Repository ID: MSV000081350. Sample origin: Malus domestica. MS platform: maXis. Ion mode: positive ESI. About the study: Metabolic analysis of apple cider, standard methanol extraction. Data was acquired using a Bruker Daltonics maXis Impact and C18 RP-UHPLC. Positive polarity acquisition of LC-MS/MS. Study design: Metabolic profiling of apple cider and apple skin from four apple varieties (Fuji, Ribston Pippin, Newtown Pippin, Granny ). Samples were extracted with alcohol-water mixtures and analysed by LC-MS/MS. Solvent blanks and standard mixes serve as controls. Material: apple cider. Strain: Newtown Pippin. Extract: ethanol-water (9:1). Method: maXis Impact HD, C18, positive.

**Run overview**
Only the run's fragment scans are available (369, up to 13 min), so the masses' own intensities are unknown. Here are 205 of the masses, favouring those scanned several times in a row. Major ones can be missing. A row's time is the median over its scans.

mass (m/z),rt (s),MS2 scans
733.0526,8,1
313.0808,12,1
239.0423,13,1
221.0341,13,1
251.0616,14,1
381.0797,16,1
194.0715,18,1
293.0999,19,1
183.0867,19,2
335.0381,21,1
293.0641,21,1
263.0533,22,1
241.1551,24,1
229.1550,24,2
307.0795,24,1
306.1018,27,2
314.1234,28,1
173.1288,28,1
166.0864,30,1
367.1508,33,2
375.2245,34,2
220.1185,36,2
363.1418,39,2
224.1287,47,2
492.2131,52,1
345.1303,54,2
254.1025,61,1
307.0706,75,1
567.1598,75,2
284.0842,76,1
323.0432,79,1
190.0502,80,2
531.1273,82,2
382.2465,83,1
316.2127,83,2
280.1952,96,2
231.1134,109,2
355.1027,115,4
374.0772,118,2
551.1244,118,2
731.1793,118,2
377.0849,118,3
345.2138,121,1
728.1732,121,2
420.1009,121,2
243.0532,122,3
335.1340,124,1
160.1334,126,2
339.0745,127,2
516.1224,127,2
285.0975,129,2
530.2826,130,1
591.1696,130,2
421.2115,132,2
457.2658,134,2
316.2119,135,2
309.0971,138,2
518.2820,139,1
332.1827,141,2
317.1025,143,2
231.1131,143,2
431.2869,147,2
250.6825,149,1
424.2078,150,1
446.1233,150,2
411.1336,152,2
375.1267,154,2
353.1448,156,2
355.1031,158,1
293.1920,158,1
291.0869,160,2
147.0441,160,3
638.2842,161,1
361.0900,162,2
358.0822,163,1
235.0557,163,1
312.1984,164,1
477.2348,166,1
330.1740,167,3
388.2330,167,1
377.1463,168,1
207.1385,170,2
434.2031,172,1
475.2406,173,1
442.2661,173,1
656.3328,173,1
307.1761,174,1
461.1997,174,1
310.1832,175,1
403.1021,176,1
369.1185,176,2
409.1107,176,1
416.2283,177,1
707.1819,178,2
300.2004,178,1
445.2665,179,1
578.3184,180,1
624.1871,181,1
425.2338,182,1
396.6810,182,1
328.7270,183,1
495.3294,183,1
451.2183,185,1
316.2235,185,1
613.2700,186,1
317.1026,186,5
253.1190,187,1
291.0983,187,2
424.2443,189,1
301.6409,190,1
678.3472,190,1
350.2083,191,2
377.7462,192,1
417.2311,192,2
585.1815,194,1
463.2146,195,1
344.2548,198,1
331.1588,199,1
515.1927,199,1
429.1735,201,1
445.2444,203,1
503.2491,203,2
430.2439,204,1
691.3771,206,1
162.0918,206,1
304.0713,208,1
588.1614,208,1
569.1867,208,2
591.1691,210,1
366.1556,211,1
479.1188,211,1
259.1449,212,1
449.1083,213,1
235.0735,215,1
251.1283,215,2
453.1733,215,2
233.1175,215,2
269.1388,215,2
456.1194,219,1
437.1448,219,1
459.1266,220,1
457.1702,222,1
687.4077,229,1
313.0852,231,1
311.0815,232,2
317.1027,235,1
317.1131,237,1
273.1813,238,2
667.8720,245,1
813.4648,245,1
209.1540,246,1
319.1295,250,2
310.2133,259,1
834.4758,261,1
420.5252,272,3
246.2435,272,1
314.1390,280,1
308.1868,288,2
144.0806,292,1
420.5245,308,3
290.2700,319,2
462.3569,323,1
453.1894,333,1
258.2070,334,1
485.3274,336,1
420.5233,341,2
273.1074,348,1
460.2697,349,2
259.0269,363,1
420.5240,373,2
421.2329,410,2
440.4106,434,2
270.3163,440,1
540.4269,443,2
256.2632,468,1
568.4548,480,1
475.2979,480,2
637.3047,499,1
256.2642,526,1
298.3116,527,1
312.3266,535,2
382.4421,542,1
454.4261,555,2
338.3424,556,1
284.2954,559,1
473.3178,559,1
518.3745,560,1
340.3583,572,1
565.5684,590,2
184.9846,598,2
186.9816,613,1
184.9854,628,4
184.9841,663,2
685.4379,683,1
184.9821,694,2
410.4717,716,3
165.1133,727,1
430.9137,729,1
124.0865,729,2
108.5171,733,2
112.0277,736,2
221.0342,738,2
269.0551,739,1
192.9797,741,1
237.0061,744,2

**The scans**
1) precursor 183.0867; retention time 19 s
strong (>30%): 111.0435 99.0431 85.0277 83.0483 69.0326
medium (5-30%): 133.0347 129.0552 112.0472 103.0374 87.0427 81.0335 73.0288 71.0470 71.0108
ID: Fragments: 111.0435 C6H7O2+, 99.0431 C5H7O2+, 85.0277 C4H5O2+, 83.0483 C5H7O+, 81.0335 C5H5O+, 69.0326 C4H5O+. [M+H]+ of C6H14O6. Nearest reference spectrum Mannitol, OCC(O)C(O)C(O)C(O)CO; the fit is partial, so an isomer is as likely. Class: Organic oxygen compounds > Organooxygen compounds.

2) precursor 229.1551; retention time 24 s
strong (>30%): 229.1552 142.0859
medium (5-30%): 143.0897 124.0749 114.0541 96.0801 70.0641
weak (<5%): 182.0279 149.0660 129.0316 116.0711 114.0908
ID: Fragments: 142.0859 C7H12NO2+, 114.0541 C5H8NO2+, 70.0641 C4H8N+. [M]+ of C11H21N2O3; best candidate, uncertain: Tmap, CC(C(=O)N1CCCC1C(=O)[O-])[N+](C)(C)C. Estimated probability 0.67.
Chance of each structure:
- Tmap, CC(C(=O)N1CCCC1C(=O)[O-])[N+](C)(C)C as [M]+ 0.67
- C[N+](C)(C)CCC(=O)N1CCCC1C(=O)O as [M]+ (in silico) 0.03
- none of these 0.30

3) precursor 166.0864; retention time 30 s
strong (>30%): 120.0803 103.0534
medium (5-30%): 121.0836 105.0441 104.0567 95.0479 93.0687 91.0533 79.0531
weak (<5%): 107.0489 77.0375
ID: Neutral losses: CH2O2 (formic acid (or H2O + CO)) to 120.0803, C2H5NO2 (glycine) to 91.0533. Diagnostic: 120.0803 phenylalanine immonium, 91.0533 benzyl/tropylium. Level 2: Phenylalanine | C9H11NO2 | [M+H]+ | c1ccccc1CC(N)C(=O)O. Belongs to Carboxylic acids and derivatives.

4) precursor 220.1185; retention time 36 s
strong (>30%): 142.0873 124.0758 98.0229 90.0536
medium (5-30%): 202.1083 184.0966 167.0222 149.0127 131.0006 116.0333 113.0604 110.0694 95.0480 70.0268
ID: [M+H]+ of C9H17NO5; best candidate, uncertain: pantothenic acid, CC(C)(CO)C(O)C(=O)NCCC(=O)O. This scan alone may not settle the call. Estimated probability 0.61.
Chance of each structure for C9H17NO5 [M+H]+:
- pantothenic acid, CC(C)(CO)C(O)C(=O)NCCC(=O)O 0.61
- 3-[(3,5-dihydroxy-3-methylpentanoyl)amino]propanoic acid, CC(O)(CCO)CC(=O)NCCC(=O)O 0.08
- 3-[(2,4-dihydroxy-4-methylpentanoyl)amino]propanoic acid, CC(C)(O)CC(O)C(=O)NCCC(=O)O 0.04
- 3-[(2,5-dihydroxy-4-methylpentanoyl)amino]propanoic acid, CC(CO)CC(O)C(=O)NCCC(=O)O 0.04
- none of these 0.23

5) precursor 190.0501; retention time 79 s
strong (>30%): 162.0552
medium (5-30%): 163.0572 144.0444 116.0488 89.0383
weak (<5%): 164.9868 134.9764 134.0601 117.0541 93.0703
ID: Losses: CO (carbon monoxide) to 162.0552, CH2O2 (formic acid (or H2O + CO)) to 144.0444. Putatively Kynurenic acid (C10H7NO3, [M+H]+): O=C(O)c1cc(=O)c2ccccc2[nH]1. (Quinolines and derivatives)

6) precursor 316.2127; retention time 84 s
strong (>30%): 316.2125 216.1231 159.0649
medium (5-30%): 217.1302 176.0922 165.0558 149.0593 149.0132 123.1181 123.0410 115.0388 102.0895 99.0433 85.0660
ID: Assigned product ions: 216.1231 C10H18NO4+, 176.0922 C7H14NO4+, 159.0649 C7H11O4+, 115.0388 C5H7O3+. [M+H]+ of C16H29NO5; best candidate, uncertain: COC(=O)CCC(=O)OCCN1C(C)(C)CC(O)CC1(C)C. Estimated probability 0.62.
Chance of each structure for C16H29NO5 [M+H]+:
- COC(=O)CCC(=O)OCCN1C(C)(C)CC(O)CC1(C)C 0.62
- C=C(CC(=O)OC)OOCCN1C(C)(C)CC(O)CC1(C)C 0.06
- COC(=O)CCC(=O)OCCN1C(C)(C)CCC(O)C1(C)C 0.03
- none of these 0.29

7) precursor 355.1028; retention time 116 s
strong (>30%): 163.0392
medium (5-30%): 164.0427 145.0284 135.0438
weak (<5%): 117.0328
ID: Characteristic ions: 163.0392 caffeoyl acylium. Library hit: Chlorogenic Acid; C16H18O9; [M+H]+; O=C(C=Cc1ccc(O)c(O)c1)OC1CC(O)(C(=O)O)CC(O)C1O. The isomer Cryptochlorogenic acid (O=C(C=Cc1ccc(O)c(O)c1)OC1C(O)CC(O)(C(=O)O)CC1O) fits about as well. Belongs to Organic oxygen compounds > Organooxygen compounds.

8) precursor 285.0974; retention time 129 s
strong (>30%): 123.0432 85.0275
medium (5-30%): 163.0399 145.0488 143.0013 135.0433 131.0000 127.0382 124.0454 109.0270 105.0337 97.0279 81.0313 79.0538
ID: [M+H]+ of C13H16O7; probably Benzoyl-beta-D-glucoside, O=C(OC1OC(CO)C(O)C(O)C1O)c1ccccc1 or a near isomer. Estimated probability 0.75. Class: Organooxygen compounds.

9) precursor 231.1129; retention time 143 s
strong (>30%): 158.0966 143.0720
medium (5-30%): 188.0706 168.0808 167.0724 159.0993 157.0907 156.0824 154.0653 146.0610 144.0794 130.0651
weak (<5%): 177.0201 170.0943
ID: Assigned product ions: 168.0808 C12H10N+, 158.0966 C11H12N+, 154.0653 C11H8N+. C13H14N2O2, seen as [M+H]+. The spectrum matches Tetrahydroharman-3-carboxylic acid, CC1NC(C(=O)O)Cc2c1[nH]c1ccccc21 (MSI level 2). (Alkaloids and derivatives > Harmala alkaloids)

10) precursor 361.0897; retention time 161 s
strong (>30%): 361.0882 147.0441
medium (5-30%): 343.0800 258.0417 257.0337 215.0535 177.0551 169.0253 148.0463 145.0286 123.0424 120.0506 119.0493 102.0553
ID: [M+Na]+ of C16H18O8; a weak lead is O=C(C=Cc1ccc(O)cc1)OC1CC(O)(C(=O)O)CC(O)C1O or something close to it. Estimated probability 0.70. Class: Organooxygen compounds. This scan alone may not settle the call.
Chance of each structure for C16H18O8 [M+Na]+:
- O=C(C=Cc1ccc(O)cc1)OC1CC(O)(C(=O)O)CC(O)C1O 0.36
- 4-P-Coumaroylquinic acid, O=C(C=Cc1ccc(O)cc1)OC1C(O)CC(O)(C(=O)O)CC1O 0.10
- O=C(C=Cc1ccc(O)cc1)OC(=O)C1(O)CC(O)C(O)C(O)C1 0.03
- none of these 0.51

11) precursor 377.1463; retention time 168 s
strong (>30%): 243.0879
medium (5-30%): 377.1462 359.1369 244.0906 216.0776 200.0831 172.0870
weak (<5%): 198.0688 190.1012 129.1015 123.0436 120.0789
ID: Fragment formulas: 243.0879 C12H11N4O2+, 172.0870 C10H10N3+. Tentative: Riboflavin (C17H20N4O6, [M+H]+), Cc1cc2nc3c(=O)[nH]c(=O)nc-3n(CC(O)C(O)C(O)CO)c2cc1C, or a close isomer. Class: Organoheterocyclic compounds > Pteridines and derivatives.

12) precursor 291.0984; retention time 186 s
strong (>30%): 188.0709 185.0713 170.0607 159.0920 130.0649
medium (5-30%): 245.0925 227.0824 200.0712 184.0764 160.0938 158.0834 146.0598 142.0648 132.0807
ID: Fragment formulas: 188.0709 C11H10NO2+, 185.0713 C11H9N2O+, 170.0607 C11H8NO+, 159.0920 C10H11N2+, 132.0807 C9H10N+, 130.0649 C9H8N+. [M+H]+ of C14H14N2O5; best candidate, uncertain: Malonyltryptophan, O=C(O)CC(=O)NC(Cc1c[nH]c2ccccc12)C(=O)O. Estimated probability 0.67. Class: Carboxylic acids and derivatives.
Chance of each structure for C14H14N2O5 [M+H]+:
- Malonyltryptophan, O=C(O)CC(=O)NC(Cc1c[nH]c2ccccc12)C(=O)O 0.67
- none of these 0.33

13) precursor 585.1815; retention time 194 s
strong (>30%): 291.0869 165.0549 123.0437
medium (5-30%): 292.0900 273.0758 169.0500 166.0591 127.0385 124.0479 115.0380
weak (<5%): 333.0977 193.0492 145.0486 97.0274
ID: Peaks explained: 291.0869 C15H15O6+, 165.0549 C9H9O3+, 123.0437 C7H7O2+. [M+H]+ of C26H32O15; a weak lead is 3-hydroxyphloretin 2'-O-xylosylglucoside, O=C(CCc1ccc(O)c(O)c1)c1c(O)cc(O)cc1OC1OC(COC2OCC(O)C(O)C2O)C(O)C(O)C1O or something close to it. Estimated probability 0.52. Class: Flavonoids.

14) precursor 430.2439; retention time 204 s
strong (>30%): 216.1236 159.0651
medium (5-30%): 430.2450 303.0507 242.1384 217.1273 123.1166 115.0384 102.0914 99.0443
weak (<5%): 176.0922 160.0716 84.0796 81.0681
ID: Assigned ions: 216.1236 C10H18NO4+, 159.0651 C7H11O4+. Likely COC(=O)CCC(=O)OCCN1C(C)(C)CC(OC(=O)CCC(=O)OC)CC1(C)C (C21H35NO8, [M+H]+). Estimated probability 0.78. Class: Carboxylic acids and derivatives.
Chance of each structure for C21H35NO8 [M+H]+:
- COC(=O)CCC(=O)OCCN1C(C)(C)CC(OC(=O)CCC(=O)OC)CC1(C)C 0.78
- none of these 0.22

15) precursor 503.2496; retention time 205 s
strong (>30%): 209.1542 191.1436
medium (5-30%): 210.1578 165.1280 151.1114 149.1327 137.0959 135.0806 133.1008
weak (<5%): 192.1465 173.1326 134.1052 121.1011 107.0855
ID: Peaks explained: 209.1542 C13H21O2+, 191.1436 C13H19O+, 165.1280 C11H17O+, 149.1327 C11H17+, 137.0959 C9H13O+, 133.1008 C10H13+. [M+H]+ of C24H38O11; a weak lead is CC1=C(C=CC(C)OC2OC(COC3OCC(O)C(O)C3O)C(O)C(O)C2O)C(C)(C)CC(=O)C1 or something close to it. Estimated probability 0.51. Class: Fatty Acyls.
Chance of each structure for C24H38O11 [M+H]+:
- CC1=C(C=CC(C)OC2OC(COC3OCC(O)C(O)C3O)C(O)C(O)C2O)C(C)(C)CC(=O)C1 0.25
- CC1=CC(=O)CC(C)(C)C1C=CC(C)OC1OC(COC2OC(CO)C(O)C2O)C(O)C(O)C1O 0.07
- CC1=C(C=CC(C)OC2OC(CO)C(O)C(O)C2OC2OCC(O)(CO)C2O)C(C)(C)CC(=O)C1 0.05
- 3-Oxo-alpha-ionol 9-[apiosyl-(1->6)-glucoside], CC1=CC(=O)CC(C)(C)C1C=CC(C)OC1OC(COC2OCC(O)(CO)C2O)C(O)C(O)C1O 0.03
- none of these 0.60

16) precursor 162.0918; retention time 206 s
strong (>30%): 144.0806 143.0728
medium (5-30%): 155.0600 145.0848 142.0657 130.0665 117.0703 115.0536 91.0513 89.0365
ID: Fragment formulas: 144.0806 C10H10N+, 117.0703 C9H9+, 115.0536 C9H7+. Likely Indole-3-ethanol, OCCc1c[nH]c2ccccc12 (C10H11NO, [M+H]+). Estimated probability 0.77. Class: Indoles and derivatives.
Chance of each structure for C10H11NO [M+H]+:
- Indole-3-ethanol, OCCc1c[nH]c2ccccc12 0.77
- none of these 0.23

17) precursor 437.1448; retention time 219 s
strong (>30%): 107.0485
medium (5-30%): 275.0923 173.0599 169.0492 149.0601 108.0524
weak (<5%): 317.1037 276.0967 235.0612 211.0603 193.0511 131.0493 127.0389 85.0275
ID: Assigned ions: 211.0603 C10H11O5+, 173.0599 C11H9O2+, 169.0492 C8H9O4+, 149.0601 C9H9O2+, 127.0389 C6H7O3+, 107.0485 C7H7O+. Putatively Phloridzin (C21H24O10, [M+H]+): O=C(CCc1ccc(O)cc1)c1c(O)cc(O)cc1OC1OC(CO)C(O)C(O)C1O Regioisomers cannot be ruled out by MS2. Compound class: Phenylpropanoids and polyketides > Flavonoids.

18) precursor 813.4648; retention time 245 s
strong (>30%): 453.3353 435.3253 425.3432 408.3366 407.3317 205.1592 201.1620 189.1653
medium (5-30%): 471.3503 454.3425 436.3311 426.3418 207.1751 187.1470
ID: Assigned product ions: 453.3353 C30H45O3+, 435.3253 C30H43O2+, 407.3317 C29H43O+, 205.1592 C14H21O+, 187.1470 C14H19+. [M+H]+ of C42H68O15; a weak lead is CC1(C)CCC2(C(=O)OC3OC(COC4OC(CO)C(O)C(O)C4O)C(O)C(O)C3O)CCC3(C)C(=CCC4C5(C)CC(O)C(O)C(C)(C)C5CCC43C)C2C1O or something close to it. Estimated probability 0.52. Class: Prenol lipids.

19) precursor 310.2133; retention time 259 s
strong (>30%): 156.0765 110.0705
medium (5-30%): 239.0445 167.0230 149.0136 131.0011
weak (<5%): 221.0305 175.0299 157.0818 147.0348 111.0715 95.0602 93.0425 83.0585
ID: Peaks explained: 156.0765 C6H10N3O2+, 110.0705 C5H8N3+. C10:0 N-Acyl Histidine, C16H27N3O3, [M+H]+, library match (level 2). SMILES CCCCCCCCCC(=O)NC(Cc1c[nH]cn1)C(=O)O

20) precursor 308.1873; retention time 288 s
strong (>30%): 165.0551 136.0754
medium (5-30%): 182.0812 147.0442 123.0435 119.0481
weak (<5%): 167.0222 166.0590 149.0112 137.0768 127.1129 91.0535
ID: Marker ions: 136.0754 tyrosine immonium. C17H25NO4, seen as [M+H]+. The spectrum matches Tyr-C8:0, c1cc(CC(NC(=O)CCCCCCC)C(=O)O)ccc1O (MSI level 2). (Organic acids and derivatives / Carboxylic acids and derivatives)

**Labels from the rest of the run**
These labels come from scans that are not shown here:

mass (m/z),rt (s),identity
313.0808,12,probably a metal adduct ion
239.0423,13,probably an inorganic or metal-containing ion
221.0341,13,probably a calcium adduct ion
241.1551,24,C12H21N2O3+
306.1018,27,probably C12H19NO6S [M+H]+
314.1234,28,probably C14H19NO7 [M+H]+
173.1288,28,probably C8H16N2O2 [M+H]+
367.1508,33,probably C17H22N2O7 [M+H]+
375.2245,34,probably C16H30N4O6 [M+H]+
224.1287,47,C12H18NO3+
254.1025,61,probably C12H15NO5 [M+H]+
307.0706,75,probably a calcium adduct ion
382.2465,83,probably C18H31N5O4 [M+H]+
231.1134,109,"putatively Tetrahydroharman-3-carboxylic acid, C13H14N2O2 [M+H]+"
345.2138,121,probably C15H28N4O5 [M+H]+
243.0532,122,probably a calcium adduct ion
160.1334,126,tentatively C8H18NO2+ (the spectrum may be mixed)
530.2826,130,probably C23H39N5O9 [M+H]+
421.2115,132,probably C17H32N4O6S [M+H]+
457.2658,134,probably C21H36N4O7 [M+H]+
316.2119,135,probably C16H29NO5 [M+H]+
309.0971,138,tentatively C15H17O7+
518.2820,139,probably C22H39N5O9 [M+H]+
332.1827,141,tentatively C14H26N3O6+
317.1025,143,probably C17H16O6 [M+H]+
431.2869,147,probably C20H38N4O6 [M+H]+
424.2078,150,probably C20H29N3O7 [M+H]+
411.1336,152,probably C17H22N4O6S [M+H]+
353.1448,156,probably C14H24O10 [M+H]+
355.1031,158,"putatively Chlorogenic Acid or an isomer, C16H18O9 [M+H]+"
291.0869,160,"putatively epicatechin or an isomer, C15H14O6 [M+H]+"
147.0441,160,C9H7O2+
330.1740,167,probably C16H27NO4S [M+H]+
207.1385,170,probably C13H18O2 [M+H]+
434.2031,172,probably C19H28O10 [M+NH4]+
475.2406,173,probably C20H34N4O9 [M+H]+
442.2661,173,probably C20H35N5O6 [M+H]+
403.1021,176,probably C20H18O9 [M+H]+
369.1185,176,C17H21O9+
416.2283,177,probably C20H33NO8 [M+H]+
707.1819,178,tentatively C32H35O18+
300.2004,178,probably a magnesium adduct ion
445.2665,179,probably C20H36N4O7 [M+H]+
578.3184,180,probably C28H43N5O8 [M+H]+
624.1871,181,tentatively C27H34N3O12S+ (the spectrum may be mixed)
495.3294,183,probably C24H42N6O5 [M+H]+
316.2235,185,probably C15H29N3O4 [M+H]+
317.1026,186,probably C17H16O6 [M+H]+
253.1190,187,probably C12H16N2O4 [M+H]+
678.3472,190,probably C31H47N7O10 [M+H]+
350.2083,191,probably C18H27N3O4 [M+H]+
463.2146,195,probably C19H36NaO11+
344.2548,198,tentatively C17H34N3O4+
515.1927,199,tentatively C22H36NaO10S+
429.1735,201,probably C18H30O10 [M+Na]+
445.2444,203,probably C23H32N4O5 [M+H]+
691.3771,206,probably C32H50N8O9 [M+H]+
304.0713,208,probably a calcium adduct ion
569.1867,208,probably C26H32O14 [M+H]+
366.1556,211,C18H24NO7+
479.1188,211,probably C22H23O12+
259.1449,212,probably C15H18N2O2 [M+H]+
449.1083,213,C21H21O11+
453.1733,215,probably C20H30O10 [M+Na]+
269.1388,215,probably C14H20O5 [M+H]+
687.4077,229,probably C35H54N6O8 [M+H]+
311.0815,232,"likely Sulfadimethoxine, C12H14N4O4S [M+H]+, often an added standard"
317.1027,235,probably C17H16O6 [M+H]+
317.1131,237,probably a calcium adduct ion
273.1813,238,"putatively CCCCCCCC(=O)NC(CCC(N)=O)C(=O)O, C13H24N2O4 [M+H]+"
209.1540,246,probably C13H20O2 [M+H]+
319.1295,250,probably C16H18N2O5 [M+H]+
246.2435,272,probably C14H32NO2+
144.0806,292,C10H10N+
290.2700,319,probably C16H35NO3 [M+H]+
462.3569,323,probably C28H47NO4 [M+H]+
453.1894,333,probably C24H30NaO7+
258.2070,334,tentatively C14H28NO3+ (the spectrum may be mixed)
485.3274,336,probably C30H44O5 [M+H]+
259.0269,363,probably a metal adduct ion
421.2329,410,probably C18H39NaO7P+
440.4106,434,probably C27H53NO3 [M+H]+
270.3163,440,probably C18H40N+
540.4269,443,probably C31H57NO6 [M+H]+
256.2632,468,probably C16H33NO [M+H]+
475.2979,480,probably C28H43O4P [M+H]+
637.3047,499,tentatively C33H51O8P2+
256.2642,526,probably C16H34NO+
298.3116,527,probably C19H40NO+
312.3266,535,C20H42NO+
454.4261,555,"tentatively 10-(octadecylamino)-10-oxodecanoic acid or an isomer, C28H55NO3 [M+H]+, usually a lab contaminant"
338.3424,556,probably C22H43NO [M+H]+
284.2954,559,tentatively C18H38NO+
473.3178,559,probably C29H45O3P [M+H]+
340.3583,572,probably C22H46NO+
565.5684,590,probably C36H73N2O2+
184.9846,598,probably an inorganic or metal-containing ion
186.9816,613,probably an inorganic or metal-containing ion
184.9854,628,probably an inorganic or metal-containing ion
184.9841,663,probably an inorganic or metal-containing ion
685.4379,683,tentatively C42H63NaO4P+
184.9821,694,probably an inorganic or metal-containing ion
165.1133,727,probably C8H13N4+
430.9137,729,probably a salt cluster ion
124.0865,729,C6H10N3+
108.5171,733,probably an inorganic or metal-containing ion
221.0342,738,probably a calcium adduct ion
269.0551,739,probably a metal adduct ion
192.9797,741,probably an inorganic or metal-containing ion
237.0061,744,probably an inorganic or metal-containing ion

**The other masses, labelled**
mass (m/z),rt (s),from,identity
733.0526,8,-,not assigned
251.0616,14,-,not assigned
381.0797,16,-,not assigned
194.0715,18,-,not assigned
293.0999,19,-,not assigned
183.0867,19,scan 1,"tentatively Mannitol or an isomer, C6H14O6 [M+H]+"
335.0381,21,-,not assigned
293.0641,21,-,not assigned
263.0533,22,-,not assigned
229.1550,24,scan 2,"tentatively Tmap, C11H21N2O3 [M]+"
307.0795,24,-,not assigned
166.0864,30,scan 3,"putatively Phenylalanine, C9H11NO2 [M+H]+"
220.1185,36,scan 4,"tentatively pantothenic acid, C9H17NO5 [M+H]+"
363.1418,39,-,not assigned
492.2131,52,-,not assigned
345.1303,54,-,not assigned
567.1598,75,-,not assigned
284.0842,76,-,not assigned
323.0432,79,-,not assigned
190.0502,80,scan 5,"putatively Kynurenic acid, C10H7NO3 [M+H]+"
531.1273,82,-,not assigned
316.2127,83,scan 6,"tentatively COC(=O)CCC(=O)OCCN1C(C)(C)CC(O)CC1(C)C, C16H29NO5 [M+H]+, usually a lab contaminant"
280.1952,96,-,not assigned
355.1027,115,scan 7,"putatively Chlorogenic Acid or an isomer, C16H18O9 [M+H]+"
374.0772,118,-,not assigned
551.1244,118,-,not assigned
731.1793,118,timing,probably [2M+Na]+ of the molecule that gives 355.1027 (putatively Chlorogenic Acid or an isomer)
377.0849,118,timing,probably [M+Na]+ of the molecule that gives 355.1027 (putatively Chlorogenic Acid or an isomer)
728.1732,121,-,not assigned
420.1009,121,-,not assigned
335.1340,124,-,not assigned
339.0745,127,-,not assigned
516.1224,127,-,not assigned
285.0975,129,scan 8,"likely Benzoyl-beta-D-glucoside or an isomer, C13H16O7 [M+H]+"
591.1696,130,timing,probably [2M+Na]+ of the molecule that gives 285.0975 (likely Benzoyl-beta-D-glucoside or an isomer)
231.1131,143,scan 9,"putatively Tetrahydroharman-3-carboxylic acid, C13H14N2O2 [M+H]+"
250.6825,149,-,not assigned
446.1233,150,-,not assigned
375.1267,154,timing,probably [M+Na]+ of the molecule that gives 353.1448 (C14H24O10)
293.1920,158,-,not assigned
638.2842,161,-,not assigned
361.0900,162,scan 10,"tentatively O=C(C=Cc1ccc(O)cc1)OC1CC(O)(C(=O)O)CC(O)C1O or an isomer, C16H18O8 [M+Na]+"
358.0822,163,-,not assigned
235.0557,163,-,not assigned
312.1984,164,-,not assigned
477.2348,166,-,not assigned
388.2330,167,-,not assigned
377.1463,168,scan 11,"tentatively Riboflavin or an isomer, C17H20N4O6 [M+H]+"
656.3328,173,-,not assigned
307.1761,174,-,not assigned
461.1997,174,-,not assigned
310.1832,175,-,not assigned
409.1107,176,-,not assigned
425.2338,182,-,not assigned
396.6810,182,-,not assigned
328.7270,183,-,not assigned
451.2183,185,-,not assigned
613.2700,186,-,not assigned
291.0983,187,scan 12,"tentatively Malonyltryptophan, C14H14N2O5 [M+H]+"
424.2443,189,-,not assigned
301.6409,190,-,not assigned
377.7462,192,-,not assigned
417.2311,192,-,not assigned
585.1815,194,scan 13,"tentatively 3-hydroxyphloretin 2'-O-xylosylglucoside or an isomer, C26H32O15 [M+H]+"
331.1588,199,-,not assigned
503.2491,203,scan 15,"tentatively CC1=C(C=CC(C)OC2OC(COC3OCC(O)C(O)C3O)C(O)C(O)C2O)C(C)(C)CC(=O)C1 or an isomer, C24H38O11 [M+H]+"
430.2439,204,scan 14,"likely COC(=O)CCC(=O)OCCN1C(C)(C)CC(OC(=O)CCC(=O)OC)CC1(C)C, C21H35NO8 [M+H]+, usually a lab contaminant"
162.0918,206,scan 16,"likely Indole-3-ethanol, C10H11NO [M+H]+"
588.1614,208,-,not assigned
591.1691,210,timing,probably [M+Na]+ of the molecule that gives 569.1867 (C26H32O14)
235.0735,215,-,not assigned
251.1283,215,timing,probably [M+H-H2O]+ of the molecule that gives 269.1388 (C14H20O5)
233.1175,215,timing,probably [M+H-2H2O]+ of the molecule that gives 269.1388 (C14H20O5)
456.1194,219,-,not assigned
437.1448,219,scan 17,"putatively Phloridzin or an isomer, C21H24O10 [M+H]+"
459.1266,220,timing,probably [M+Na]+ of the molecule that gives 437.1448 (putatively Phloridzin or an isomer)
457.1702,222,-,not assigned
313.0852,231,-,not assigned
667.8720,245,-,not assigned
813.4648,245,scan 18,"tentatively CC1(C)CCC2(C(=O)OC3OC(COC4OC(CO)C(O)C(O)C4O)C(O)C(O)C3O)CCC3(C)C(=CCC4C5(C)CC(O)C(O)C(C)(C)C5CCC43C)C2C1O or an isomer, C42H68O15 [M+H]+"
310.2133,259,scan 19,"putatively C10:0 N-Acyl Histidine, C16H27N3O3 [M+H]+"
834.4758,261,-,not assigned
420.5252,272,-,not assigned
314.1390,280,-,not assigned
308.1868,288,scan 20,"putatively Tyr-C8:0, C17H25NO4 [M+H]+"
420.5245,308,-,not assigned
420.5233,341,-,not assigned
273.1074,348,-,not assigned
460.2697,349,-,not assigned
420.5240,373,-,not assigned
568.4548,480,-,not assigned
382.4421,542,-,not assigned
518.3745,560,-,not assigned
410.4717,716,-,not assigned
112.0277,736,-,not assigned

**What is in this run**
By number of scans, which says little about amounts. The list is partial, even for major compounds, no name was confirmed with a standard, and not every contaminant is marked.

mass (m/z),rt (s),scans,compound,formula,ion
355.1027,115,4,putatively Chlorogenic Acid or an isomer,C16H18O9,[M+H]+
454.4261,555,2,"tentatively 10-(octadecylamino)-10-oxodecanoic acid or an isomer, usually a lab contaminant",C28H55NO3,[M+H]+
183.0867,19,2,tentatively Mannitol or an isomer,C6H14O6,[M+H]+
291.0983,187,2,tentatively Malonyltryptophan,C14H14N2O5,[M+H]+
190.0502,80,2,putatively Kynurenic acid,C10H7NO3,[M+H]+
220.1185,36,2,tentatively pantothenic acid,C9H17NO5,[M+H]+
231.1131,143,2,putatively Tetrahydroharman-3-carboxylic acid,C13H14N2O2,[M+H]+
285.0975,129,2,likely Benzoyl-beta-D-glucoside or an isomer,C13H16O7,[M+H]+
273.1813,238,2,putatively CCCCCCCC(=O)NC(CCC(N)=O)C(=O)O,C13H24N2O4,[M+H]+
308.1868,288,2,putatively Tyr-C8:0,C17H25NO4,[M+H]+
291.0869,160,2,putatively epicatechin or an isomer,C15H14O6,[M+H]+
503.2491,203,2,tentatively CC1=C(C=CC(C)OC2OC(COC3OCC(O)C(O)C3O)C(O)C(O)C2O)C(C)(C)CC(=O)C1 or an isomer,C24H38O11,[M+H]+
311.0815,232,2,"likely Sulfadimethoxine, often an added standard",C12H14N4O4S,[M+H]+
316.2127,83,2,"tentatively COC(=O)CCC(=O)OCCN1C(C)(C)CC(O)CC1(C)C, usually a lab contaminant",C16H29NO5,[M+H]+
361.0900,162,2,tentatively O=C(C=Cc1ccc(O)cc1)OC1CC(O)(C(=O)O)CC(O)C1O or an isomer,C16H18O8,[M+Na]+
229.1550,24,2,tentatively Tmap,C11H21N2O3,[M]+
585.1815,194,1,tentatively 3-hydroxyphloretin 2'-O-xylosylglucoside or an isomer,C26H32O15,[M+H]+
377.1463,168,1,tentatively Riboflavin or an isomer,C17H20N4O6,[M+H]+
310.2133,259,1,putatively C10:0 N-Acyl Histidine,C16H27N3O3,[M+H]+
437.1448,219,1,putatively Phloridzin or an isomer,C21H24O10,[M+H]+
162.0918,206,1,likely Indole-3-ethanol,C10H11NO,[M+H]+
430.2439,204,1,"likely COC(=O)CCC(=O)OCCN1C(C)(C)CC(OC(=O)CCC(=O)OC)CC1(C)C, usually a lab contaminant",C21H35NO8,[M+H]+
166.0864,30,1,putatively Phenylalanine,C9H11NO2,[M+H]+
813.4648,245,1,tentatively CC1(C)CCC2(C(=O)OC3OC(COC4OC(CO)C(O)C(O)C4O)C(O)C(O)C3O)CCC3(C)C(=CCC4C5(C)CC(O)C(O)C(C)(C)C5CCC43C)C2C1O or an isomer,C42H68O15,[M+H]+